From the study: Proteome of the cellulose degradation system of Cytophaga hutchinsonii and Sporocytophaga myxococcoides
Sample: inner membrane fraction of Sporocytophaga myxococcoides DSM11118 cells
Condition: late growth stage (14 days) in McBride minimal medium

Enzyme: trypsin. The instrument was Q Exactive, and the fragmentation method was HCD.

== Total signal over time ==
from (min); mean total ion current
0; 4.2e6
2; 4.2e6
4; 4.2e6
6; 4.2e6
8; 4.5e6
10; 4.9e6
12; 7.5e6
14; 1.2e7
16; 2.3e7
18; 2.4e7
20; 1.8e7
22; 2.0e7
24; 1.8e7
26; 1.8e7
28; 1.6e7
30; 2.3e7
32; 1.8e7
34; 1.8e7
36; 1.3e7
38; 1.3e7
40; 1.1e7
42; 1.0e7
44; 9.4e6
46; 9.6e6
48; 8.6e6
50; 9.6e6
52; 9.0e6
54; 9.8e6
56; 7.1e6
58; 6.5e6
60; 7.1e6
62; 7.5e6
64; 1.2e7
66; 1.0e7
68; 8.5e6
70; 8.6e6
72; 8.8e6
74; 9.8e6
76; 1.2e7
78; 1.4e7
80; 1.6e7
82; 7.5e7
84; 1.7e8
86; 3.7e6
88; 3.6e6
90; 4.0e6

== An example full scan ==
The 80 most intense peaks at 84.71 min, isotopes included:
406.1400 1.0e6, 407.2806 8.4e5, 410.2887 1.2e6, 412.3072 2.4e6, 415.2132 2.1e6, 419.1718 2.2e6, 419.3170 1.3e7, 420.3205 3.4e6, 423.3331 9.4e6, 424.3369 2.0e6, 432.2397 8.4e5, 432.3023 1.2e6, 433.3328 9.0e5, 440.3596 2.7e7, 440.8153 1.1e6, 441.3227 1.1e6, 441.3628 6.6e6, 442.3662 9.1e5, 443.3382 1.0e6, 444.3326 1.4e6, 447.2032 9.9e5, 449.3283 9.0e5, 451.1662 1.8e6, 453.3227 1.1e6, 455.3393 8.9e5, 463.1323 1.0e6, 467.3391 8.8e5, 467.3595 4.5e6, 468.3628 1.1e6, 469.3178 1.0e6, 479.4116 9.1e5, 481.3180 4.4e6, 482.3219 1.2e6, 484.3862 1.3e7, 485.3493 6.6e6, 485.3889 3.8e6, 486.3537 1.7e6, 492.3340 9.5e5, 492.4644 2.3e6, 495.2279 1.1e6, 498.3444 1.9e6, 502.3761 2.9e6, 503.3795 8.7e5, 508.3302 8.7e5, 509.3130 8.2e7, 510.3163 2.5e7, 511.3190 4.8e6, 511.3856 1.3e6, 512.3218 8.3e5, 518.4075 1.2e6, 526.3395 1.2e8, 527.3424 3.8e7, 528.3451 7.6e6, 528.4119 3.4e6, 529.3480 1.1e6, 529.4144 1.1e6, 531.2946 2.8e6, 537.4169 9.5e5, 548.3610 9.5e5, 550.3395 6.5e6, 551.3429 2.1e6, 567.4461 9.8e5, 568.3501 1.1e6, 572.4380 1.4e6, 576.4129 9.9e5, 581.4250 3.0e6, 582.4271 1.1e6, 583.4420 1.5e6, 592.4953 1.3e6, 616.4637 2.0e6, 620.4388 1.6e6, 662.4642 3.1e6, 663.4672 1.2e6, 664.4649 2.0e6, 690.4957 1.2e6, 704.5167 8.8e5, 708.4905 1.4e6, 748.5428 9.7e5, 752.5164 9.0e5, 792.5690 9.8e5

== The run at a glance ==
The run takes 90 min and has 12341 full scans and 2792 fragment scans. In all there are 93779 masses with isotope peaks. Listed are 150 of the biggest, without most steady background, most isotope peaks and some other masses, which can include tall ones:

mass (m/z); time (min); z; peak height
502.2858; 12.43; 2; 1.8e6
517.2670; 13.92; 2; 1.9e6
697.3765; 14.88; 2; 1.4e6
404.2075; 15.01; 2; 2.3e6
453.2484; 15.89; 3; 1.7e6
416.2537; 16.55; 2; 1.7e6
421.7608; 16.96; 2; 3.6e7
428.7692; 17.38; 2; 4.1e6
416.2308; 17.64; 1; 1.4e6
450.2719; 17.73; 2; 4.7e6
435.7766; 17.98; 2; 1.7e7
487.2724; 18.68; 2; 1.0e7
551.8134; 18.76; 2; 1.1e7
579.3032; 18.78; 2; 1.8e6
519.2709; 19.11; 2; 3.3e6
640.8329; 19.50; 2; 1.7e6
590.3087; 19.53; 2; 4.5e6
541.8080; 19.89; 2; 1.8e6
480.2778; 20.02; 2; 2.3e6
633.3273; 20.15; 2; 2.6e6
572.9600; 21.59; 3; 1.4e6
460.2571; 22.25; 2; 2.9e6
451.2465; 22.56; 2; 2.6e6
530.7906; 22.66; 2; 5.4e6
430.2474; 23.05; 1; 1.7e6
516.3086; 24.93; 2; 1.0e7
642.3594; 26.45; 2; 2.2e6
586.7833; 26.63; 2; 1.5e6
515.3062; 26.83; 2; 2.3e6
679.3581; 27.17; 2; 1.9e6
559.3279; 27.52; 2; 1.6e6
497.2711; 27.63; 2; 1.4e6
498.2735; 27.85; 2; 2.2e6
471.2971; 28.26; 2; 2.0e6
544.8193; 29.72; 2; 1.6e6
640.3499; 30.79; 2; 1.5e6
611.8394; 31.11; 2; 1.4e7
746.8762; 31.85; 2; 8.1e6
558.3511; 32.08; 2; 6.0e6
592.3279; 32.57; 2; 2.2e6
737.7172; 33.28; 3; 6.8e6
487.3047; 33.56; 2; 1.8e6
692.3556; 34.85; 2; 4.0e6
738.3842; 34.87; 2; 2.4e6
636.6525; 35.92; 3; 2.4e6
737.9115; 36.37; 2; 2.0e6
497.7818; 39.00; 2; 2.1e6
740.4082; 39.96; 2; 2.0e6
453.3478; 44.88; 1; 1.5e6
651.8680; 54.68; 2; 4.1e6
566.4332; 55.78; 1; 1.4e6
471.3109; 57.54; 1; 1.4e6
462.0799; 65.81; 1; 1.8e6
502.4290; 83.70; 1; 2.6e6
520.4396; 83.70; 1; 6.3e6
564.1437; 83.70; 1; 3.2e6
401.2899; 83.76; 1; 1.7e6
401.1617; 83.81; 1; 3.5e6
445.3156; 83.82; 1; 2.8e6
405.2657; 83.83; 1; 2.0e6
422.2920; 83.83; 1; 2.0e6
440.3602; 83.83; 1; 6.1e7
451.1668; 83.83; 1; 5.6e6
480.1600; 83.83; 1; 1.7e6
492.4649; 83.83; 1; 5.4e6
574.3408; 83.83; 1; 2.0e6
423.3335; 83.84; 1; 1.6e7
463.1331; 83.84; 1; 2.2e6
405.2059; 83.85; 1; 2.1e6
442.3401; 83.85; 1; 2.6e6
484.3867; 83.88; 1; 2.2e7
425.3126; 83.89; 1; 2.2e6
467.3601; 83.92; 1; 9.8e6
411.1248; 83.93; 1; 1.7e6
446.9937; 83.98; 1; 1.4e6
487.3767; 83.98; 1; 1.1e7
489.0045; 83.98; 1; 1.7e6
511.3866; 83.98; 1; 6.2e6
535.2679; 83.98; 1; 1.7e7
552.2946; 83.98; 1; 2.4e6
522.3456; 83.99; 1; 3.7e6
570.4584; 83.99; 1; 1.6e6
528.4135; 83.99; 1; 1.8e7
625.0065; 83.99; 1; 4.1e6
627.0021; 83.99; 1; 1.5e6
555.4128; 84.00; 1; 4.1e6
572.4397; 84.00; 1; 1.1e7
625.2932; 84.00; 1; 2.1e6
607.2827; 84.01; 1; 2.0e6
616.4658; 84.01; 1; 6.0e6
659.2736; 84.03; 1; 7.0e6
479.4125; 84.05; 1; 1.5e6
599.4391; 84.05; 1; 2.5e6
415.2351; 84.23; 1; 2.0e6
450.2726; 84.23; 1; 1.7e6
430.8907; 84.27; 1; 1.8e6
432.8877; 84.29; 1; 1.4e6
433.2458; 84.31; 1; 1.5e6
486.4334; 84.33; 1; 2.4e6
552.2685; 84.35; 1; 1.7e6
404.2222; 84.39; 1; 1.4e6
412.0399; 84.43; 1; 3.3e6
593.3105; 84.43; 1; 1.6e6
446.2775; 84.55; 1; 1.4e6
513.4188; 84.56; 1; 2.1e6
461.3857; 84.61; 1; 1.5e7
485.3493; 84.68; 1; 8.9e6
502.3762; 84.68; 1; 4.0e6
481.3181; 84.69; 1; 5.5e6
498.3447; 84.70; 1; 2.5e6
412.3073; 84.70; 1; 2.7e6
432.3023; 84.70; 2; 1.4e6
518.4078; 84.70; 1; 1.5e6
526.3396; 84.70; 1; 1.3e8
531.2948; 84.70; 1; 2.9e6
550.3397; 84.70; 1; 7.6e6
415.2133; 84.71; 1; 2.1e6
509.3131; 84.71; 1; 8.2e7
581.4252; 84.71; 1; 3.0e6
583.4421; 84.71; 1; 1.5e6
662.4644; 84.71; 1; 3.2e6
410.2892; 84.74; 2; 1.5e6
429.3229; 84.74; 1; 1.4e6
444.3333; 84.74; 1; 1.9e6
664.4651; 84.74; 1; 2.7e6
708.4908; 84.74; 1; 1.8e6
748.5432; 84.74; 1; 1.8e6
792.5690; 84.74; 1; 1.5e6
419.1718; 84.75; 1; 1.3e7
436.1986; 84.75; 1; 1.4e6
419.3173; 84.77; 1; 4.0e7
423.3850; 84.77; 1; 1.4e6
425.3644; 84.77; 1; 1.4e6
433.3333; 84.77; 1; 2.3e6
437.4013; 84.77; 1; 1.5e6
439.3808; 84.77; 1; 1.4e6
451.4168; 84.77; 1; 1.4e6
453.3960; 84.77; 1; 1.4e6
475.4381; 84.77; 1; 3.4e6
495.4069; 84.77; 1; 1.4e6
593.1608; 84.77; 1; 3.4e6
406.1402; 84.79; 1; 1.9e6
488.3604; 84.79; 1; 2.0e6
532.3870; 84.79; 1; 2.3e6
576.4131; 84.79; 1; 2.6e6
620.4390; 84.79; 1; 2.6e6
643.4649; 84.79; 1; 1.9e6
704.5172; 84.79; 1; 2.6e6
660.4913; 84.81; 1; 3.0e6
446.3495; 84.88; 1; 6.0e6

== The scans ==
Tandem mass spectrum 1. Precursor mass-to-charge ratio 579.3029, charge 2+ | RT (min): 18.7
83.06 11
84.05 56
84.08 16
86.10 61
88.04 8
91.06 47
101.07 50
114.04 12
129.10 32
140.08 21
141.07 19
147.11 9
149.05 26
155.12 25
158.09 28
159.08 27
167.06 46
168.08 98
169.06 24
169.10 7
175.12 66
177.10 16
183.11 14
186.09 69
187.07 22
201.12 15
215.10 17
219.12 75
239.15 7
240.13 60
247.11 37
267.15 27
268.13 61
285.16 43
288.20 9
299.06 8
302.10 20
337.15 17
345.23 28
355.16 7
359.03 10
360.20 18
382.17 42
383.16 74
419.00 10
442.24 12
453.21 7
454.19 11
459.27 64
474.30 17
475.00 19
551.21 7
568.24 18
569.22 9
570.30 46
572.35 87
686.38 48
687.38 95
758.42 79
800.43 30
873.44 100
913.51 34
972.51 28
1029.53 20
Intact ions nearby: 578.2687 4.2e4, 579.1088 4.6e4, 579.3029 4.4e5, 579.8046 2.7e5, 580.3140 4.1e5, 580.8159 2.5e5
Ion assignments: 175.12 is y1; 288.20 is y2; 345.23 is y3; 459.27 is y4; 572.35 is y5; 687.38 is y6; 758.42 is y7; 873.44 is y8; 972.51 is y9; 1029.53 is y10; 186.09 is b2; 285.16 is b3; 442.24 is y4-NH3; 168.08 is b2-H2O; 169.06 is b2-NH3; 267.15 is b3-H2O; 268.13 is b3-NH3; 382.17 is b4-H2O; 383.16 is b4-NH3; 453.21 is b5-H2O; 454.19 is b5-NH3; 568.24 is b6-H2O; 569.22 is b6-NH3; 101.07 is a1; 158.09 is a2; 570.30 is parent-H2O 2+; 159.08 is int(DA-CO); 187.07 is int(DA); 215.10 is int(VD); 302.10 is int(DAD); 84.05 is imm. Q-NH3; 86.10 is imm. L/I; 88.04 is imm. D
Match: QGVDADINGLR (confidence 99%)
Protein: Keratin, type I cytoskeletal 9 (KRT9, P35527, Homo sapiens) (or a close relative), a common contaminant

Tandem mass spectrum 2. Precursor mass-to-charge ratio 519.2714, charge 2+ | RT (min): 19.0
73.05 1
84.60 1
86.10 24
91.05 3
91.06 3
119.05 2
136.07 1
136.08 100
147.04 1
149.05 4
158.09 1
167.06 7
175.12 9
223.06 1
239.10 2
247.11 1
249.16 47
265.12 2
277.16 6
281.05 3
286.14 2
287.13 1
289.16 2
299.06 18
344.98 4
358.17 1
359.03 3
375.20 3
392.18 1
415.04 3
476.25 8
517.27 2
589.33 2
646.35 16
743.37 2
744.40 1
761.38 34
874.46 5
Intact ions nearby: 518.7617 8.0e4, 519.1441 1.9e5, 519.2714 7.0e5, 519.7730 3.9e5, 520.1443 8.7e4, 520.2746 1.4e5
Ion assignments: 175.12 is y1; 375.20 is y3; 476.25 is y4; 589.33 is y5; 646.35 is y6; 761.38 is y7; 874.46 is y8; 277.16 is b2; 392.18 is b3; 158.09 is y1-NH3; 287.13 is y2-NH3; 358.17 is y3-NH3; 743.37 is y7-H2O; 249.16 is a2; 286.14 is int(LDG); 86.10 is imm. L/I; 136.08 is imm. Y
Match: YLDGLTAER (confidence 99%)
Protein: Keratin, type II cytoskeletal 2 epidermal (KRT2, P35908, Homo sapiens) (or a close relative), a common contaminant

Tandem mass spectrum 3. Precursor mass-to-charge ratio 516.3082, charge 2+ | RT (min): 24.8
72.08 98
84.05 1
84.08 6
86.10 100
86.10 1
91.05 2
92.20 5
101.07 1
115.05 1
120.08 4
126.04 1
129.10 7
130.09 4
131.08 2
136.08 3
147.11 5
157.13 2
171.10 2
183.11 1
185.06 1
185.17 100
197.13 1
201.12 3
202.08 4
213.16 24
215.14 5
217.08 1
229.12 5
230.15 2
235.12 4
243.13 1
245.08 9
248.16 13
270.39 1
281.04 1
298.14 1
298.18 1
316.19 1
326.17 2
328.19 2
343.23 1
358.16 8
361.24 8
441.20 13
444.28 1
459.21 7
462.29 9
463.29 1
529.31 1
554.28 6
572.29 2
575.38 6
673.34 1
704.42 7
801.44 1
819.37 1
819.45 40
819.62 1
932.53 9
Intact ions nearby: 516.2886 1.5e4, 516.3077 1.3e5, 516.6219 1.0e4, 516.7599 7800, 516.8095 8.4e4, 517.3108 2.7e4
Ion assignments: 147.11 is y1; 248.16 is y2; 361.24 is y3; 462.29 is y4; 575.38 is y5; 704.42 is y6; 819.45 is y7; 932.53 is y8; 213.16 is b2; 328.19 is b3; 129.10 is y1-H2O; 130.09 is y1-NH3; 230.15 is y2-H2O; 343.23 is y3-H2O; 444.28 is y4-H2O; 801.44 is y7-H2O; 185.17 is a2; 197.13 is int(LT-H2O); 201.12 is int(LD-CO); 215.14 is int(LT); 217.08 is int(DE-CO); 229.12 is int(LD); 243.13 is int(EL); 245.08 is int(DE); 298.18 is int(TLT-H2O); 316.19 is int(TLT); 358.16 is int(LDE); 459.21 is int(DELT); 72.08 is imm. V; 84.05 is imm. E-H2O; 84.08 is imm. K-NH3; 86.10 is imm. L/I
Match: VLDELTLTK (confidence 99%)
Protein: Keratin, type I cytoskeletal 10 (KRT10, P13645, Homo sapiens) (or a close relative), a common contaminant

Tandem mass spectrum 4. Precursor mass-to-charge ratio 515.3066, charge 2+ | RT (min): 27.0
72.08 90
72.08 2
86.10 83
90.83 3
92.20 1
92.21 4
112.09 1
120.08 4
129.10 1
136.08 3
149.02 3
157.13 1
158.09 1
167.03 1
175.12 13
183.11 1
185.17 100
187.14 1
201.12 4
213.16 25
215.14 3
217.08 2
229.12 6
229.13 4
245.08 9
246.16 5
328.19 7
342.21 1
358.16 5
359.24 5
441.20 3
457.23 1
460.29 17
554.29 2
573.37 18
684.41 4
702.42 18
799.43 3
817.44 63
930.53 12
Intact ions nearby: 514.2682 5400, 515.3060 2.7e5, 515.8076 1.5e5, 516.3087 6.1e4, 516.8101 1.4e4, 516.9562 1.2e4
Ion assignments: 175.12 is y1; 246.16 is y2; 359.24 is y3; 460.29 is y4; 573.37 is y5; 702.42 is y6; 817.44 is y7; 930.53 is y8; 213.16 is b2; 328.19 is b3; 457.23 is b4; 158.09 is y1-NH3; 229.13 is y2-NH3; 342.21 is y3-NH3; 684.41 is y6-H2O; 799.43 is y7-H2O; 185.17 is a2; 187.14 is int(LT-CO); 201.12 is int(LD-CO); 215.14 is int(LT); 217.08 is int(DE-CO); 229.12 is int(LD); 245.08 is int(DE); 358.16 is int(LDE); 72.08 is imm. V; 86.10 is imm. L/I; 112.09 is imm. R-NH3
Match: VLDELTLAR (confidence 99%)
Protein: Keratin, type I cytoskeletal 16 (KRT16, P08779, Homo sapiens) (or a close relative), a common contaminant

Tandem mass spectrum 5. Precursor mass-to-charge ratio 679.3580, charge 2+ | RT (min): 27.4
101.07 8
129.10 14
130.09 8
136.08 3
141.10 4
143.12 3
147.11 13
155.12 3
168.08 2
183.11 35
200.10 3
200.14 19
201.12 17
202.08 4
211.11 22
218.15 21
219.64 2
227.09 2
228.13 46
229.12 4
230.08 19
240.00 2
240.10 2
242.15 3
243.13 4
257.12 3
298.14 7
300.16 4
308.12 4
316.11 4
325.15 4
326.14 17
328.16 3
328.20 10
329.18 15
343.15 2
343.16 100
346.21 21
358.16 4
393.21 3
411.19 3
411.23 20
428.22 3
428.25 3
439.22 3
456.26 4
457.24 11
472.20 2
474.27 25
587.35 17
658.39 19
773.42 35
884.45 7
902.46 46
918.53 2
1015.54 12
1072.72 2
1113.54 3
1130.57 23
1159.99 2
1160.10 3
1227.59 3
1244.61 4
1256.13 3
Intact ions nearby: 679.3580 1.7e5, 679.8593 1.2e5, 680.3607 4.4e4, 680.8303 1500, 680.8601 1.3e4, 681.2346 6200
Ion assignments: 147.11 is y1; 218.15 is y2; 346.21 is y3; 474.27 is y4; 587.35 is y5; 658.39 is y6; 773.42 is y7; 902.46 is y8; 1015.54 is y9; 1130.57 is y10; 1244.61 is y11; 228.13 is b2; 343.16 is b3; 129.10 is y1-H2O; 130.09 is y1-NH3; 201.12 is y2-NH3; 328.20 is y3-H2O; 329.18 is y3-NH3; 456.26 is y4-H2O; 457.24 is y4-NH3; 1113.54 is y10-NH3; 1227.59 is y11-NH3; 211.11 is b2-NH3; 325.15 is b3-H2O; 326.14 is b3-NH3; 439.22 is b4-NH3; 200.14 is a2; 200.10 is int(QA); 202.08 is int(ND-CO); 229.12 is int(DL); 230.08 is int(ND); 242.15 is int(LQ); 243.13 is int(LE); 257.12 is int(QQ); 300.16 is int(DAL); 316.11 is int(EDA); 328.16 is int(QQA); 358.16 is int(DLE); 428.22 is int(DALQ); 472.20 is int(NDLE); 101.07 is imm. Q
Match: LNDLEDALQQAK (confidence 99%)
Protein: Keratin, type II cytoskeletal 1 (KRT1, P04264, Homo sapiens) (or a close relative), a common contaminant

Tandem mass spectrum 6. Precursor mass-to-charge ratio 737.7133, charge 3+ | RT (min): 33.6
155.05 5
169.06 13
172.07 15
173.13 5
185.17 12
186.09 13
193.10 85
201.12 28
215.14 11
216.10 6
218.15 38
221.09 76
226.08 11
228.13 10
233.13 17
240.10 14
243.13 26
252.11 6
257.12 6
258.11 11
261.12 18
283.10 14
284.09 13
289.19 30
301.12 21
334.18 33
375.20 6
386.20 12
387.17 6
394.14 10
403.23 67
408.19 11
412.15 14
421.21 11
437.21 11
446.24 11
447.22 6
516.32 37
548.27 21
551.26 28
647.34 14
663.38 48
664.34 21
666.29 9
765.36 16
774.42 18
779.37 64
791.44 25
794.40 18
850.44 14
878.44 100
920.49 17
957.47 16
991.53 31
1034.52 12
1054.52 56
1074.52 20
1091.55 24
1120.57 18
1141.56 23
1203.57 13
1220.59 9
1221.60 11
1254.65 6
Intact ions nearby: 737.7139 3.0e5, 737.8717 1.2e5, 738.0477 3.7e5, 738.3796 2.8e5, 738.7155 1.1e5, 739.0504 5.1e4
Ion assignments: 218.15 is y2; 289.19 is y3; 403.23 is y4; 516.32 is y5; 663.38 is y6; 791.44 is y7; 920.49 is y8; 1034.52 is y9; 1091.55 is y10; 1220.59 is y11; 437.21 is b4; 551.26 is b5; 664.34 is b6; 779.37 is b7; 878.44 is b8; 991.53 is b9; 1120.57 is b10; 201.12 is y2-NH3; 386.20 is y4-NH3; 774.42 is y7-NH3; 1074.52 is y10-NH3; 1203.57 is y11-NH3; 850.44 is a8; 172.07 is int(GN); 186.09 is int(NA); 215.14 is int(LE-CO); 228.13 is int(NI); 240.10 is int(EQ-H2O); 243.13 is int(LE); 252.11 is int(HN); 257.12 is int(NAA); 258.11 is int(EQ); 283.10 is int(EGN-H2O); 301.12 is int(EGN); 375.20 is int(FIN); 446.24 is int(FINA); 1221.60 is y11 iso1
Match: LGEHNIDVLEGNEQFINAAK (confidence 99%)
Protein: Trypsin (P00761, Sus scrofa), a common contaminant

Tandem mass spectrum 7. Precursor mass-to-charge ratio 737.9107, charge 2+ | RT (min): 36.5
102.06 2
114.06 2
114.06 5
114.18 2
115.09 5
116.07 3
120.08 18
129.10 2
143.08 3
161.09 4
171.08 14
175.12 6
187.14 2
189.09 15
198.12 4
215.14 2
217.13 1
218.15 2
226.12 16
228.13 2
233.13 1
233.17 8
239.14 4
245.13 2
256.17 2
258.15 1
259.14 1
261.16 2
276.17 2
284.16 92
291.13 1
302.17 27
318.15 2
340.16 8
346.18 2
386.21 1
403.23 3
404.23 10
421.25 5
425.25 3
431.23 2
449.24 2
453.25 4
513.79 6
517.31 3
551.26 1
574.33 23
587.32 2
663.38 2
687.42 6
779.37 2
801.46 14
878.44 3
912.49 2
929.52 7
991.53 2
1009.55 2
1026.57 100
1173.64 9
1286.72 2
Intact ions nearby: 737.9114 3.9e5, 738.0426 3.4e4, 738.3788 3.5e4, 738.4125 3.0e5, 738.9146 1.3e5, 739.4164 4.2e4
Ion assignments: 175.12 is y1; 276.17 is y2; 404.23 is y4; 517.31 is y5; 574.33 is y6; 687.42 is y7; 801.46 is y8; 929.52 is y9; 1026.57 is y10; 513.79 is y10 2+; 1173.64 is y11; 587.32 is y11 2+; 1286.72 is y12; 189.09 is b2; 302.17 is b3; 449.24 is b4; 259.14 is y2-NH3; 912.49 is y9-NH3; 1009.55 is y10-NH3; 171.08 is b2-H2O; 284.16 is b3-H2O; 431.23 is b4-H2O; 161.09 is a2; 421.25 is a4; 187.14 is int(TL-CO); 198.12 is int(PQ-CO); 215.14 is int(TL); 217.13 is int(FP-CO); 226.12 is int(PQ); 228.13 is int(NI); 233.17 is int(LF-CO); 245.13 is int(FP); 261.16 is int(LF); 340.16 is int(PQN); 453.25 is int(PQNI); 120.08 is imm. F
Match: STLFPQNIGIGATR (confidence 99%)
Protein: beta-glucosidase (MYP_4245, A0A098LJ93)

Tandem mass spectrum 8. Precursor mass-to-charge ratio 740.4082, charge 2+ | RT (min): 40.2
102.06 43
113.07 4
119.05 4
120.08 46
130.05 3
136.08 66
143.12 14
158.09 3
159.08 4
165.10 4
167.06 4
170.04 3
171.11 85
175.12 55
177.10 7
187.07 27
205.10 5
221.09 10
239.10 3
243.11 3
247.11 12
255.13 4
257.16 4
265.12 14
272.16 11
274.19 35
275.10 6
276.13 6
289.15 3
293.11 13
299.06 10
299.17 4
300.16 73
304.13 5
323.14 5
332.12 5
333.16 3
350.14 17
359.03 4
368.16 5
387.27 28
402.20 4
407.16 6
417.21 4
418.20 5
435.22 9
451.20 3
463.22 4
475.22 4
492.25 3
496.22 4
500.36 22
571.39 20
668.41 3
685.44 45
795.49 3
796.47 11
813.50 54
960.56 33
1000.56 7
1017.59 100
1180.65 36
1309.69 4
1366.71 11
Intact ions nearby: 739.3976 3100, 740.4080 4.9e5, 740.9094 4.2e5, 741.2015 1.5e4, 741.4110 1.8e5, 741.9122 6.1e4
Ion assignments: 175.12 is y1; 274.19 is y2; 387.27 is y3; 500.36 is y4; 571.39 is y5; 685.44 is y6; 813.50 is y7; 960.56 is y8; 1017.59 is y9; 1180.65 is y10; 1309.69 is y11; 1366.71 is y12; 171.11 is b2; 300.16 is b3; 463.22 is b4; 158.09 is y1-NH3; 257.16 is y2-NH3; 668.41 is y6-NH3; 796.47 is y7-NH3; 1000.56 is y9-NH3; 143.12 is a2; 272.16 is a3; 435.22 is a4; 159.08 is int(GE-CO); 177.10 is int(GF-CO); 187.07 is int(GE); 205.10 is int(GF); 221.09 is int(YG); 243.11 is int(QN); 265.12 is int(EY-CO); 275.10 is int(EY-H2O); 276.13 is int(FQ); 293.11 is int(EY); 299.17 is int(NAL); 332.12 is int(GEY-H2O); 333.16 is int(GFQ); 350.14 is int(GEY); 368.16 is int(YGF); 407.16 is int(GEYG); 496.22 is int(YGFQ); 102.06 is imm. E; 120.08 is imm. F; 136.08 is imm. Y
Match: LGEYGFQNALIVR (confidence 99%)
Protein: Albumin (ALB, P02769, Bos taurus), a common contaminant

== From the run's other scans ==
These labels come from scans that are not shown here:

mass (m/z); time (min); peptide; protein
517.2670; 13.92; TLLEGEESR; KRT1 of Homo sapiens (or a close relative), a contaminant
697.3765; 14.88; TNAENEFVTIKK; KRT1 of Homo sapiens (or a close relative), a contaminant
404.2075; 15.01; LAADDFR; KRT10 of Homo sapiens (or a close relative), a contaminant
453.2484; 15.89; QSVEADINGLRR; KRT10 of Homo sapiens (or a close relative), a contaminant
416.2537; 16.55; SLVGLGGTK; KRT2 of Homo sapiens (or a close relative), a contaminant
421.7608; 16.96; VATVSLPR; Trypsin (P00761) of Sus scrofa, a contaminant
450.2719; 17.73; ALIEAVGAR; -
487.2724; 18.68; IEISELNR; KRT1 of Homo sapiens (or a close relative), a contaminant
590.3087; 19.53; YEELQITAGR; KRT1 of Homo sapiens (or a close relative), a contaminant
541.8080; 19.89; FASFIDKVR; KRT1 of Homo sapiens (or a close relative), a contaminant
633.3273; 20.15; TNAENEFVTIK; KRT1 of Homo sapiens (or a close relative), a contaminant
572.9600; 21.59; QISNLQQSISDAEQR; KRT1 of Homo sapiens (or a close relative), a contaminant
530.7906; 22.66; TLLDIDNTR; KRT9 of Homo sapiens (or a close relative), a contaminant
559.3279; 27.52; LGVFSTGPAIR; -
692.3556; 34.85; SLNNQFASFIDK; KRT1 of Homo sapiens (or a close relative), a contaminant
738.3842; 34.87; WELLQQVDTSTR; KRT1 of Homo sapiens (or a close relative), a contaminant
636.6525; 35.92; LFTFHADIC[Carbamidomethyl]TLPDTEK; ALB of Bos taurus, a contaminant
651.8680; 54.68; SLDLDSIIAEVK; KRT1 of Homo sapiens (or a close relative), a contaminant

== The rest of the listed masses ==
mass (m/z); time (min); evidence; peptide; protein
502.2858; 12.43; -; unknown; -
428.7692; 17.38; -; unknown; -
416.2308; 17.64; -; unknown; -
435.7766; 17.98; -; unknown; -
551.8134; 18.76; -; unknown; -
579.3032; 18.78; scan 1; QGVDADINGLR; KRT9 of Homo sapiens (or a close relative), a contaminant
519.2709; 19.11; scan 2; YLDGLTAER; KRT2 of Homo sapiens (or a close relative), a contaminant
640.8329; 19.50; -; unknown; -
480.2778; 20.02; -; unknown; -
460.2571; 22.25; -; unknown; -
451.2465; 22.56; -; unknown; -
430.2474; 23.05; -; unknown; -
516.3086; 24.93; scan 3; VLDELTLTK; KRT10 of Homo sapiens (or a close relative), a contaminant
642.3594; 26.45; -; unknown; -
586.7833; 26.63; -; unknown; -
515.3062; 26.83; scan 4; VLDELTLAR; KRT16 of Homo sapiens (or a close relative), a contaminant
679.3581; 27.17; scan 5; LNDLEDALQQAK; KRT1 of Homo sapiens (or a close relative), a contaminant
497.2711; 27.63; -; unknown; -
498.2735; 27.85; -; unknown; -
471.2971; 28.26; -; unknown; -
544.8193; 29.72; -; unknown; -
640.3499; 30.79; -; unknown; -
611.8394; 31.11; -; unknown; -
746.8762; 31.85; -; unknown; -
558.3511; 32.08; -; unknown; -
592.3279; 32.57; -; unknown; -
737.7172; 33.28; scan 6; LGEHNIDVLEGNEQFINAAK; Trypsin (P00761) of Sus scrofa, a contaminant
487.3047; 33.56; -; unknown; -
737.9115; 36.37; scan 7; STLFPQNIGIGATR; beta-glucosidase (A0A098LJ93)
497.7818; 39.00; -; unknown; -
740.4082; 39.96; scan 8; LGEYGFQNALIVR; ALB of Bos taurus, a contaminant
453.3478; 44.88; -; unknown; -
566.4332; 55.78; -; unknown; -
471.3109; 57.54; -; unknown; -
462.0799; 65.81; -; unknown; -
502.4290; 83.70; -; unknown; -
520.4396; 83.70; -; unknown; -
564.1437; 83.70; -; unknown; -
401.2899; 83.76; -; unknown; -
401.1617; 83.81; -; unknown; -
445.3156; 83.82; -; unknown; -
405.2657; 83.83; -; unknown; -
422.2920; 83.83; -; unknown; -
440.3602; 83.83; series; likely a PEG-type polymer or detergent, in a series 44.026 Da apart in neutral mass; -
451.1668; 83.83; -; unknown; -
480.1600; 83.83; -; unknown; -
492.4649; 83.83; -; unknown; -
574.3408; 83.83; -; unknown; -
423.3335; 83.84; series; likely a PEG-type polymer or detergent, in a series 44.026 Da apart in neutral mass; -
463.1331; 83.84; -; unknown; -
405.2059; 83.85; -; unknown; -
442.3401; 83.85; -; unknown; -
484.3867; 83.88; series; likely a PEG-type polymer or detergent, in a series 44.026 Da apart in neutral mass; -
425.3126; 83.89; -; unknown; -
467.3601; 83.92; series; likely a PEG-type polymer or detergent, in a series 44.026 Da apart in neutral mass; -
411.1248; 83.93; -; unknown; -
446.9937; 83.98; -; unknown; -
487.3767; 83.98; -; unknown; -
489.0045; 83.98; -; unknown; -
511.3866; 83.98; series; likely a PEG-type polymer or detergent, in a series 44.026 Da apart in neutral mass; -
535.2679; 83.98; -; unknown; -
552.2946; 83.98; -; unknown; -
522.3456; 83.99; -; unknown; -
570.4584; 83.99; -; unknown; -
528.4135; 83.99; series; likely a PEG-type polymer or detergent, in a series 44.026 Da apart in neutral mass; -
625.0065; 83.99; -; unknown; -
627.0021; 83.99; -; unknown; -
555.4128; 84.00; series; likely a PEG-type polymer or detergent, in a series 44.026 Da apart in neutral mass; -
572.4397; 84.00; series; likely a PEG-type polymer or detergent, in a series 44.026 Da apart in neutral mass; -
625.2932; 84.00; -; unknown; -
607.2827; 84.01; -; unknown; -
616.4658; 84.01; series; likely a PEG-type polymer or detergent, in a series 44.026 Da apart in neutral mass; -
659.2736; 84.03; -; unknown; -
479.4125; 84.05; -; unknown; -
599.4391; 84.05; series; likely a PEG-type polymer or detergent, in a series 44.026 Da apart in neutral mass; -
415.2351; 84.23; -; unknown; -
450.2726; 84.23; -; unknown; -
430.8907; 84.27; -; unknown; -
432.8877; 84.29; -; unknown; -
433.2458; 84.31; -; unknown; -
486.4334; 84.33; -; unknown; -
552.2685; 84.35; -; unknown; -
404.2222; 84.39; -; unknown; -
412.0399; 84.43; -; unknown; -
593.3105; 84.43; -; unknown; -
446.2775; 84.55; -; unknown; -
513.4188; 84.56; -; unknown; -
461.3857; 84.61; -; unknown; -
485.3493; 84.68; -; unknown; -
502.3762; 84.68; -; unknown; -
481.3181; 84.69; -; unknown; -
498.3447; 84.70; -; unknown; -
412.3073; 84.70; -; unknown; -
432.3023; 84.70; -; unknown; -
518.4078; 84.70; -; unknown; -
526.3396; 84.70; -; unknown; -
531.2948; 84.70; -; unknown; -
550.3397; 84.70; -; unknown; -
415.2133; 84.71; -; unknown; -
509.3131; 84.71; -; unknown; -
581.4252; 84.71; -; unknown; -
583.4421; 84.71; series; likely a PEG-type polymer or detergent, in a series 44.026 Da apart in neutral mass; -
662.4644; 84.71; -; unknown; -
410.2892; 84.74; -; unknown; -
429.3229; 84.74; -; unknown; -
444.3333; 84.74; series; likely a PEG-type polymer or detergent, in a series 44.026 Da apart in neutral mass; -
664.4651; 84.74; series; likely a PEG-type polymer or detergent, in a series 44.026 Da apart in neutral mass; -
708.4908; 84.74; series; likely a PEG-type polymer or detergent, in a series 44.026 Da apart in neutral mass; -
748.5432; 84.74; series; likely a PEG-type polymer or detergent, in a series 44.026 Da apart in neutral mass; -
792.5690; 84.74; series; likely a PEG-type polymer or detergent, in a series 44.026 Da apart in neutral mass; -
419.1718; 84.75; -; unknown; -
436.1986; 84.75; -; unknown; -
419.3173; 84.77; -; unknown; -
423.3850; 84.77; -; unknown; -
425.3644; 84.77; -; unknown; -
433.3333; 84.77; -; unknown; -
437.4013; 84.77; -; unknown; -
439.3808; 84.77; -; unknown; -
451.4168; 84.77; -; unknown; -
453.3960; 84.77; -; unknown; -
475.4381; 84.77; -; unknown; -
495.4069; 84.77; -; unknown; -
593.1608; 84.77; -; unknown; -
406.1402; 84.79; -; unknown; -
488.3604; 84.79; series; likely a PEG-type polymer or detergent, in a series 44.026 Da apart in neutral mass; -
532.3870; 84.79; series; likely a PEG-type polymer or detergent, in a series 44.026 Da apart in neutral mass; -
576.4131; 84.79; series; likely a PEG-type polymer or detergent, in a series 44.026 Da apart in neutral mass; -
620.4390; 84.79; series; likely a PEG-type polymer or detergent, in a series 44.026 Da apart in neutral mass; -
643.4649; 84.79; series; likely a PEG-type polymer or detergent, in a series 44.026 Da apart in neutral mass; -
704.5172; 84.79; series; likely a PEG-type polymer or detergent, in a series 44.026 Da apart in neutral mass; -
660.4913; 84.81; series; likely a PEG-type polymer or detergent, in a series 44.026 Da apart in neutral mass; -
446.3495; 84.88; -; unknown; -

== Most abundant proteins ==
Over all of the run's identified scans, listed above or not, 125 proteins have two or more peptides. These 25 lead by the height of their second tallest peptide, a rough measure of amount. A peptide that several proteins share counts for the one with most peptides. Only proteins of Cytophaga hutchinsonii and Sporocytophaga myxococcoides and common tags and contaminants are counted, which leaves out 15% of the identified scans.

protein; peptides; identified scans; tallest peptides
Trypsin (P00761, Sus scrofa), a common contaminant; 3; 7; 3.6e7 6.8e6 1.8e6
Keratin, type II cytoskeletal 1 (KRT1, P04264, Homo sapiens), a common contaminant; 32; 62; 1.0e7 4.7e6 4.5e6
Keratin, type I cytoskeletal 10 (KRT10, P13645, Homo sapiens), a common contaminant; 28; 43; 1.0e7 3.8e6 3.6e6
Peptide ABC transporter substrate-binding protein (MYP_1661, A0A098LE51); 18; 28; 2.4e6 2.0e6 1.1e6
Albumin (ALB, P02769, Bos taurus), a common contaminant; 8; 23; 2.4e6 2.0e6 1.0e6
Keratin, type I cytoskeletal 9 (KRT9, P35527, Homo sapiens), a common contaminant; 11; 26; 5.4e6 1.8e6 1.6e6
Keratin, type II cytoskeletal 2 epidermal (KRT2, P35908, Homo sapiens), a common contaminant; 22; 33; 3.3e6 1.7e6 1.3e6
Tail protein (MYP_3551, A0A098LIW7); 11; 23; 1.8e6 1.5e6 1.0e6
beta-glucosidase (MYP_4245, A0A098LJ93); 11; 17; 2.0e6 1.5e6 1.3e6
Uncharacterized protein (MYP_4242, A0A098LKW5); 9; 16; 2.2e6 1.3e6 7.4e5
OmpA-like domain-containing protein (MYP_505, A0A098LA51); 11; 16; 9.7e5 9.1e5 7.9e5
Type IX secretion system protein PorV domain-containing protein (MYP_4853, A0A098LNB9); 5; 6; 1.2e6 8.5e5 5.2e5
Keratin, type II cytoskeletal 5 (KRT5, P13647, Homo sapiens), a common contaminant; 12; 15; 8.3e5 8.2e5 7.9e5
Glyceraldehyde-3-phosphate dehydrogenase (MYP_4286, A0A098LJ94); 6; 9; 1.3e6 8.2e5 4.2e5
Chaperonin GroEL (groEL, A0A098L923); 17; 25; 1.4e6 7.4e5 7.0e5
Gliding motility-like protein (MYP_1657, A0A098LDC8); 7; 11; 7.9e5 7.2e5 1.9e5
Keratin, type I cytoskeletal 16 (KRT16, P08779, Homo sapiens), a common contaminant; 12; 15; 2.3e6 7.0e5 6.1e5
Uncharacterized protein (MYP_4241, A0A098LJ47); 7; 8; 1.1e6 6.2e5 5.4e5
DUF3575 domain-containing protein (MYP_925, A0A098LBF4); 2; 2; 7.6e5 6.1e5
Uncharacterized protein (MYP_3502, A0A098LJN9); 8; 10; 9.3e5 5.6e5 4.0e5
succinate dehydrogenase (MYP_1448, A0A098LBB2); 7; 10; 8.5e5 5.5e5 3.8e5
Outer membrane protein beta-barrel domain-containing protein (MYP_74, A0A098L9P1); 4; 5; 7.9e5 5.2e5 1.3e5
DUF5723 domain-containing protein (MYP_1564, A0A098LBQ1); 3; 3; 6.2e5 4.4e5 2.7e5
ATP synthase subunit beta (atpD, A0A098LKP1); 9; 11; 1.2e6 3.9e5 3.8e5
peptidylprolyl isomerase (MYP_1760, A0A098LDK9); 3; 4; 4.8e5 3.5e5 6.8e4

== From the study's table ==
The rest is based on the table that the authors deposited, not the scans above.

Inner membrane fraction proteome of late-stage Sporocytophaga myxococcoides cultures (1 to 150 of 601)

Sporocytophaga myxococcoides is a cellulose-degrading soil bacterium of the Bacteroidetes. Total membranes from sonicated late-stage cells grown on filter paper were collected by ultracentrifugation, and the portion solubilised by Triton X-100 was taken as the inner membrane fraction. This detergent-based separation of inner from outer membrane is approximate.

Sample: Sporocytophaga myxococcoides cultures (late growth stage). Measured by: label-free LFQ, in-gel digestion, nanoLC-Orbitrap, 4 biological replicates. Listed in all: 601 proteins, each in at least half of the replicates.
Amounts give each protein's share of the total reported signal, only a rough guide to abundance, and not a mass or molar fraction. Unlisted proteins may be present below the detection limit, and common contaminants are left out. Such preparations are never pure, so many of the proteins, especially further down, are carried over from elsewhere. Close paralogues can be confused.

{"Symbol": "groEL", "Description": "Chaperonin GroEL", "Share (%)": 5.3, "Found in": "4/4"}
{"Symbol": "MYP_1661", "Description": "Peptide ABC transporter substrate-binding protein", "Share (%)": 4.7, "Found in": "4/4"}
{"Symbol": "MYP_3502", "Description": "Uncharacterized protein", "Share (%)": 3, "Found in": "4/4"}
{"Symbol": "MYP_3551", "Description": "Tail protein", "Share (%)": 2.7, "Found in": "4/4"}
{"Symbol": "atpD", "Description": "ATP synthase subunit beta", "Share (%)": 2.6, "Found in": "4/4"}
{"Symbol": "MYP_505", "Description": "OmpA-like domain-containing protein", "Share (%)": 2.4, "Found in": "4/4"}
{"Symbol": "MYP_4242", "Description": "Uncharacterized protein", "Share (%)": 2.4, "Found in": "4/4"}
{"Symbol": "MYP_1448", "Description": "succinate dehydrogenase", "Share (%)": 2, "Found in": "4/4"}
{"Symbol": "MYP_925", "Description": "DUF3575 domain-containing protein", "Share (%)": 1.5, "Found in": "4/4"}
{"Symbol": "MYP_4245", "Description": "beta-glucosidase", "Share (%)": 1.5, "Found in": "4/4"}
{"Symbol": "MYP_4853", "Description": "Type IX secretion system protein PorV domain-containing protein", "Share (%)": 1.5, "Found in": "4/4"}
{"Symbol": "MYP_4286", "Description": "Glyceraldehyde-3-phosphate dehydrogenase", "Share (%)": 1.4, "Found in": "4/4"}
{"Symbol": "eno", "Description": "Enolase", "Share (%)": 1.3, "Found in": "4/4"}
{"Symbol": "atpA", "Description": "ATP synthase subunit alpha", "Share (%)": 1.3, "Found in": "4/4"}
{"Symbol": "MYP_4241", "Description": "Uncharacterized protein", "Share (%)": 1.2, "Found in": "4/4"}
{"Symbol": "MYP_805", "Description": "Citrate synthase", "Share (%)": 1.2, "Found in": "4/4"}
{"Symbol": "MYP_1760", "Description": "peptidylprolyl isomerase", "Share (%)": 1.1, "Found in": "4/4"}
{"Symbol": "MYP_4752", "Description": "Molybdopterin oxidoreductase", "Share (%)": 1, "Found in": "4/4"}
{"Symbol": "MYP_74", "Description": "Outer membrane protein beta-barrel domain-containing protein", "Share (%)": 0.91, "Found in": "4/4"}
{"Symbol": "MYP_3603", "Description": "Uncharacterized protein", "Share (%)": 0.89, "Found in": "4/4"}
{"Symbol": "MYP_539", "Description": "Glutamine synthetase", "Share (%)": 0.85, "Found in": "4/4"}
{"Symbol": "sucC", "Description": "Succinate--CoA ligase [ADP-forming] subunit beta", "Share (%)": 0.8, "Found in": "4/4"}
{"Symbol": "tuf", "Description": "Elongation factor Tu", "Share (%)": 0.8, "Found in": "4/4"}
{"Symbol": "MYP_4362", "Description": "Membrane protein LemA", "Share (%)": 0.76, "Found in": "4/4"}
{"Symbol": "MYP_1331", "Description": "Large ribosomal subunit protein uL2", "Share (%)": 0.76, "Found in": "4/4"}
{"Symbol": "MYP_4440", "Description": "Outer membrane integrity protein", "Share (%)": 0.75, "Found in": "4/4"}
{"Symbol": "MYP_1564", "Description": "DUF5723 domain-containing protein", "Share (%)": 0.74, "Found in": "4/4"}
{"Symbol": "MYP_938", "Description": "Gliding motility-like protein", "Share (%)": 0.74, "Found in": "4/4"}
{"Symbol": "MYP_953", "Description": "Outer membrane peptidoglycan-associated lipoprotein", "Share (%)": 0.74, "Found in": "4/4"}
{"Symbol": "MYP_705", "Description": "Electron transfer flavoprotein alpha/beta-subunit N-terminal domain-containing protein", "Share (%)": 0.71, "Found in": "4/4"}
{"Symbol": "MYP_148", "Description": "Alginate export domain-containing protein", "Share (%)": 0.69, "Found in": "4/4"}
{"Symbol": "metK", "Description": "S-adenosylmethionine synthase", "Share (%)": 0.64, "Found in": "4/4"}
{"Symbol": "mdh", "Description": "Malate dehydrogenase", "Share (%)": 0.62, "Found in": "4/4"}
{"Symbol": "hppA", "Description": "Putative K(+)-stimulated pyrophosphate-energized sodium pump", "Share (%)": 0.61, "Found in": "4/4"}
{"Symbol": "MYP_1447", "Description": "Succinate dehydrogenase/fumarate reductase, Fe-S protein subunit", "Share (%)": 0.61, "Found in": "4/4"}
{"Symbol": "MYP_921", "Description": "Cation eflux system protein", "Share (%)": 0.6, "Found in": "4/4"}
{"Symbol": "MYP_413", "Description": "TonB-dependent receptor plug", "Share (%)": 0.6, "Found in": "4/4"}
{"Symbol": "MYP_4815", "Description": "UDP-glucuronate decarboxylase", "Share (%)": 0.56, "Found in": "4/4"}
{"Symbol": "MYP_39", "Description": "Aminotransferase", "Share (%)": 0.55, "Found in": "4/4"}
{"Symbol": "MYP_934", "Description": "Bacteroidetes-specific membrane protein", "Share (%)": 0.55, "Found in": "4/4"}
{"Symbol": "MYP_2344", "Description": "Chromosome segregation ATPase", "Share (%)": 0.54, "Found in": "4/4"}
{"Symbol": "ahcY", "Description": "Adenosylhomocysteinase", "Share (%)": 0.53, "Found in": "4/4"}
{"Symbol": "rpoC", "Description": "DNA-directed RNA polymerase subunit beta'", "Share (%)": 0.52, "Found in": "4/4"}
{"Symbol": "MYP_935", "Description": "Gliding motility-like protein", "Share (%)": 0.49, "Found in": "4/4"}
{"Symbol": "secD", "Description": "Multifunctional fusion protein", "Share (%)": 0.46, "Found in": "4/4"}
{"Symbol": "MYP_1176", "Description": "argininosuccinate synthase", "Share (%)": 0.45, "Found in": "4/4"}
{"Symbol": "MYP_1657", "Description": "Gliding motility-like protein", "Share (%)": 0.45, "Found in": "4/4"}
{"Symbol": "MYP_109", "Description": "Isocitrate dehydrogenase [NADP]", "Share (%)": 0.44, "Found in": "4/4"}
{"Symbol": "MYP_1970", "Description": "3-hydroxyacyl-CoA dehydrogenase", "Share (%)": 0.44, "Found in": "4/4"}
{"Symbol": "MYP_4747", "Description": "Cytochrome c oxidase subunit 2", "Share (%)": 0.44, "Found in": "4/4"}
{"Symbol": "rplA", "Description": "Large ribosomal subunit protein uL1", "Share (%)": 0.44, "Found in": "4/4"}
{"Symbol": "rplF", "Description": "Large ribosomal subunit protein uL6", "Share (%)": 0.43, "Found in": "4/4"}
{"Symbol": "MYP_61", "Description": "Dihydrolipoyl dehydrogenase", "Share (%)": 0.43, "Found in": "4/4"}
{"Symbol": "MYP_1972", "Description": "Acyl-CoA dehydrogenase", "Share (%)": 0.43, "Found in": "4/4"}
{"Symbol": "MYP_3725", "Description": "Cell envelope biogenesis protein OmpA", "Share (%)": 0.41, "Found in": "4/4"}
{"Symbol": "MYP_4753", "Description": "Cytochrome c, mono-and diheme variant", "Share (%)": 0.41, "Found in": "4/4"}
{"Symbol": "MYP_2133", "Description": "30S ribosomal protein S1", "Share (%)": 0.4, "Found in": "4/4"}
{"Symbol": "MYP_538", "Description": "Secretion system C-terminal sorting domain-containing protein", "Share (%)": 0.4, "Found in": "4/4"}
{"Symbol": "rpsB", "Description": "Small ribosomal subunit protein uS2", "Share (%)": 0.38, "Found in": "4/4"}
{"Symbol": "rplY", "Description": "Large ribosomal subunit protein bL25", "Share (%)": 0.38, "Found in": "4/4"}
{"Symbol": "MYP_2017", "Description": "Phosphate-binding protein", "Share (%)": 0.38, "Found in": "4/4"}
{"Symbol": "MYP_2457", "Description": "Ragb/susd domain protein", "Share (%)": 0.38, "Found in": "4/4"}
{"Symbol": "rplD", "Description": "Large ribosomal subunit protein uL4", "Share (%)": 0.37, "Found in": "4/4"}
{"Symbol": "MYP_1642", "Description": "Outer membrane protein beta-barrel domain-containing protein", "Share (%)": 0.36, "Found in": "4/4"}
{"Symbol": "rplN", "Description": "Large ribosomal subunit protein uL14", "Share (%)": 0.36, "Found in": "4/4"}
{"Symbol": "pgk", "Description": "Phosphoglycerate kinase", "Share (%)": 0.35, "Found in": "4/4"}
{"Symbol": "glyA", "Description": "Serine hydroxymethyltransferase", "Share (%)": 0.35, "Found in": "4/4"}
{"Symbol": "MYP_2725", "Description": "Tetracyclin repressor-like C-terminal domain-containing protein", "Share (%)": 0.33, "Found in": "4/4"}
{"Symbol": "MYP_2415", "Description": "TonB-dependent receptor", "Share (%)": 0.33, "Found in": "4/4"}
{"Symbol": "rpoB", "Description": "DNA-directed RNA polymerase subunit beta", "Share (%)": 0.32, "Found in": "4/4"}
{"Symbol": "clpP", "Description": "ATP-dependent Clp protease proteolytic subunit", "Share (%)": 0.31, "Found in": "4/4"}
{"Symbol": "MYP_920", "Description": "Outer membrane efflux protein", "Share (%)": 0.3, "Found in": "4/4"}
{"Symbol": "MYP_4131", "Description": "Isocitrate dehydrogenase", "Share (%)": 0.3, "Found in": "4/4"}
{"Symbol": "MYP_3489", "Description": "PorV/PorQ family protein", "Share (%)": 0.3, "Found in": "4/4"}
{"Symbol": "MYP_4845", "Description": "Transcriptional regulator", "Share (%)": 0.3, "Found in": "4/4"}
{"Symbol": "MYP_4008", "Description": "Putative outer membrane protein", "Share (%)": 0.29, "Found in": "4/4"}
{"Symbol": "dnaK", "Description": "Chaperone protein DnaK", "Share (%)": 0.28, "Found in": "4/4"}
{"Symbol": "MYP_758", "Description": "Transketolase", "Share (%)": 0.27, "Found in": "4/4"}
{"Symbol": "pfkA", "Description": "ATP-dependent 6-phosphofructokinase", "Share (%)": 0.27, "Found in": "4/4"}
{"Symbol": "MYP_19", "Description": "branched-chain-amino-acid transaminase", "Share (%)": 0.26, "Found in": "4/4"}
{"Symbol": "MYP_3127", "Description": "Type 2A encapsulin shell protein SrpI-like domain-containing protein", "Share (%)": 0.26, "Found in": "4/4"}
{"Symbol": "MYP_1856", "Description": "Glutamate synthase [NADPH] large chain", "Share (%)": 0.26, "Found in": "4/4"}
{"Symbol": "MYP_1442", "Description": "chorismate mutase", "Share (%)": 0.25, "Found in": "4/4"}
{"Symbol": "MYP_4041", "Description": "Manganese ABC transporter", "Share (%)": 0.25, "Found in": "4/4"}
{"Symbol": "MYP_1257", "Description": "Delta-aminolevulinic acid dehydratase", "Share (%)": 0.24, "Found in": "4/4"}
{"Symbol": "MYP_147", "Description": "Nitrate ABC transporter", "Share (%)": 0.24, "Found in": "4/4"}
{"Symbol": "rplC", "Description": "Large ribosomal subunit protein uL3", "Share (%)": 0.24, "Found in": "4/4"}
{"Symbol": "MYP_4830", "Description": "Outer membrane protein assembly factor BamA", "Share (%)": 0.24, "Found in": "4/4"}
{"Symbol": "rpsC", "Description": "Small ribosomal subunit protein uS3", "Share (%)": 0.23, "Found in": "4/4"}
{"Symbol": "secA", "Description": "Protein translocase subunit SecA", "Share (%)": 0.23, "Found in": "4/4"}
{"Symbol": "MYP_4758", "Description": "CRISPR associated protein Cas6 C-terminal domain-containing protein", "Share (%)": 0.23, "Found in": "4/4"}
{"Symbol": "MYP_4697", "Description": "Uncharacterized protein", "Share (%)": 0.23, "Found in": "4/4"}
{"Symbol": "MYP_4244", "Description": "Uncharacterized protein", "Share (%)": 0.23, "Found in": "4/4"}
{"Symbol": "MYP_4751", "Description": "Molybdopterin oxidoreductase", "Share (%)": 0.22, "Found in": "4/4"}
{"Symbol": "MYP_3810", "Description": "Pyruvate kinase", "Share (%)": 0.22, "Found in": "4/4"}
{"Symbol": "clpB", "Description": "Chaperone protein ClpB", "Share (%)": 0.22, "Found in": "4/4"}
{"Symbol": "guaA", "Description": "GMP synthase [glutamine-hydrolyzing]", "Share (%)": 0.22, "Found in": "4/4"}
{"Symbol": "MYP_3546", "Description": "Outer membrane protein beta-barrel domain-containing protein", "Share (%)": 0.22, "Found in": "4/4"}
{"Symbol": "MYP_4748", "Description": "Quinol:cytochrome C oxidoreductase", "Share (%)": 0.21, "Found in": "4/4"}
{"Symbol": "rpsD", "Description": "Small ribosomal subunit protein uS4", "Share (%)": 0.21, "Found in": "4/4"}
{"Symbol": "ilvC", "Description": "Ketol-acid reductoisomerase (NADP(+))", "Share (%)": 0.21, "Found in": "4/4"}
{"Symbol": "MYP_57", "Description": "ATP-dependent Clp protease, ATP-binding subunit", "Share (%)": 0.21, "Found in": "4/4"}
{"Symbol": "MYP_1956", "Description": "Probable Peroxiredoxin", "Share (%)": 0.21, "Found in": "4/4"}
{"Symbol": "MYP_2894", "Description": "DUF5777 domain-containing protein", "Share (%)": 0.21, "Found in": "3/4"}
{"Symbol": "MYP_2025", "Description": "AraC family transcriptional regulator", "Share (%)": 0.21, "Found in": "4/4"}
{"Symbol": "MYP_63", "Description": "UDP-glucose 4-epimerase", "Share (%)": 0.2, "Found in": "4/4"}
{"Symbol": "MYP_4816", "Description": "UDP-glucose 6-dehydrogenase", "Share (%)": 0.2, "Found in": "4/4"}
{"Symbol": "MYP_1375", "Description": "Hemin receptor", "Share (%)": 0.2, "Found in": "4/4"}
{"Symbol": "MYP_4446", "Description": "Carbamoyl-phosphate synthase large chain", "Share (%)": 0.2, "Found in": "4/4"}
{"Symbol": "MYP_327", "Description": "Endoglucanase", "Share (%)": 0.19, "Found in": "4/4"}
{"Symbol": "fumC", "Description": "Fumarate hydratase class II", "Share (%)": 0.19, "Found in": "4/4"}
{"Symbol": "rho", "Description": "Transcription termination factor Rho", "Share (%)": 0.19, "Found in": "4/4"}
{"Symbol": "MYP_4542", "Description": "Glycosyltransferase", "Share (%)": 0.18, "Found in": "4/4"}
{"Symbol": "ftsH", "Description": "ATP-dependent zinc metalloprotease FtsH", "Share (%)": 0.18, "Found in": "4/4"}
{"Symbol": "MYP_767", "Description": "Uncharacterized protein", "Share (%)": 0.18, "Found in": "4/4"}
{"Symbol": "atpG", "Description": "ATP synthase gamma chain", "Share (%)": 0.18, "Found in": "4/4"}
{"Symbol": "MYP_563", "Description": "Exoglucanase B", "Share (%)": 0.17, "Found in": "4/4"}
{"Symbol": "MYP_4572", "Description": "Peptidyl-prolyl cis-trans isomerase", "Share (%)": 0.17, "Found in": "4/4"}
{"Symbol": "MYP_4459", "Description": "Periplasmic chaperone PpiD", "Share (%)": 0.17, "Found in": "4/4"}
{"Symbol": "metE", "Description": "5-methyltetrahydropteroyltriglutamate--homocysteine methyltransferase", "Share (%)": 0.17, "Found in": "4/4"}
{"Symbol": "rplK", "Description": "Large ribosomal subunit protein uL11", "Share (%)": 0.17, "Found in": "4/4"}
{"Symbol": "MYP_2617", "Description": "TonB-dependent receptor", "Share (%)": 0.17, "Found in": "4/4"}
{"Symbol": "metZ", "Description": "O-succinylhomoserine sulfhydrylase", "Share (%)": 0.16, "Found in": "4/4"}
{"Symbol": "MYP_3893", "Description": "Uncharacterized protein", "Share (%)": 0.16, "Found in": "4/4"}
{"Symbol": "rplI", "Description": "Large ribosomal subunit protein bL9", "Share (%)": 0.16, "Found in": "4/4"}
{"Symbol": "MYP_1565", "Description": "Uncharacterized protein", "Share (%)": 0.16, "Found in": "4/4"}
{"Symbol": "mreB", "Description": "Cell shape-determining protein MreB", "Share (%)": 0.16, "Found in": "4/4"}
{"Symbol": "MYP_3999", "Description": "TonB-dependent receptor plug domain-containing protein", "Share (%)": 0.16, "Found in": "4/4"}
{"Symbol": "MYP_603", "Description": "ABC-type phosphate transporter substrate-binding component", "Share (%)": 0.16, "Found in": "4/4"}
{"Symbol": "purA", "Description": "Adenylosuccinate synthetase", "Share (%)": 0.16, "Found in": "4/4"}
{"Symbol": "MYP_1971", "Description": "acetyl-CoA C-acyltransferase", "Share (%)": 0.16, "Found in": "4/4"}
{"Symbol": "MYP_2043", "Description": "Dihydrolipoyllysine-residue succinyltransferase component of 2-oxoglutarate dehydrogenase complex", "Share (%)": 0.16, "Found in": "4/4"}
{"Symbol": "MYP_1914", "Description": "Lipid-binding protein", "Share (%)": 0.16, "Found in": "4/4"}
{"Symbol": "MYP_1806", "Description": "Aldose 1-epimerase", "Share (%)": 0.16, "Found in": "4/4"}
{"Symbol": "MYP_1809", "Description": "2-isopropylmalate synthase", "Share (%)": 0.16, "Found in": "4/4"}
{"Symbol": "leuB", "Description": "3-isopropylmalate dehydrogenase", "Share (%)": 0.15, "Found in": "4/4"}
{"Symbol": "MYP_607", "Description": "Phosphate starvation protein PhoH", "Share (%)": 0.15, "Found in": "4/4"}
{"Symbol": "MYP_4035", "Description": "Flagellar motor protein MotA", "Share (%)": 0.15, "Found in": "4/4"}
{"Symbol": "fusA", "Description": "Elongation factor G", "Share (%)": 0.15, "Found in": "4/4"}
{"Symbol": "MYP_2300", "Description": "ADP-glyceromanno-heptose 6-epimerase", "Share (%)": 0.15, "Found in": "4/4"}
{"Symbol": "MYP_1170", "Description": "Acetylornithine deacetylase", "Share (%)": 0.15, "Found in": "4/4"}
{"Symbol": "MYP_3562", "Description": "Uncharacterized protein", "Share (%)": 0.15, "Found in": "4/4"}
{"Symbol": "argC", "Description": "N-acetyl-gamma-glutamyl-phosphate reductase", "Share (%)": 0.14, "Found in": "4/4"}
{"Symbol": "MYP_768", "Description": "Integral outer membrane protein", "Share (%)": 0.14, "Found in": "4/4"}
{"Symbol": "MYP_1814", "Description": "Acetolactate synthase", "Share (%)": 0.14, "Found in": "4/4"}
{"Symbol": "MYP_4452", "Description": "Uncharacterized protein", "Share (%)": 0.14, "Found in": "4/4"}
{"Symbol": "MYP_759", "Description": "Transketolase", "Share (%)": 0.14, "Found in": "4/4"}
{"Symbol": "MYP_552", "Description": "Glutamine synthetase", "Share (%)": 0.14, "Found in": "4/4"}
{"Symbol": "MYP_4569", "Description": "ATPase AAA", "Share (%)": 0.14, "Found in": "4/4"}
{"Symbol": "aspS", "Description": "Aspartate--tRNA ligase", "Share (%)": 0.14, "Found in": "4/4"}

Respiratory and energy-transducing membrane proteins are prominent, including ATP synthase, succinate dehydrogenase, a cytochrome c oxidase subunit, a pyrophosphate-energized sodium pump and the translocase component SecD. The fraction is crude: GroEL ranks first, glycolytic and TCA enzymes are abundant, and outer membrane proteins such as an OmpA-like protein, BamA and a TonB-dependent receptor are also present.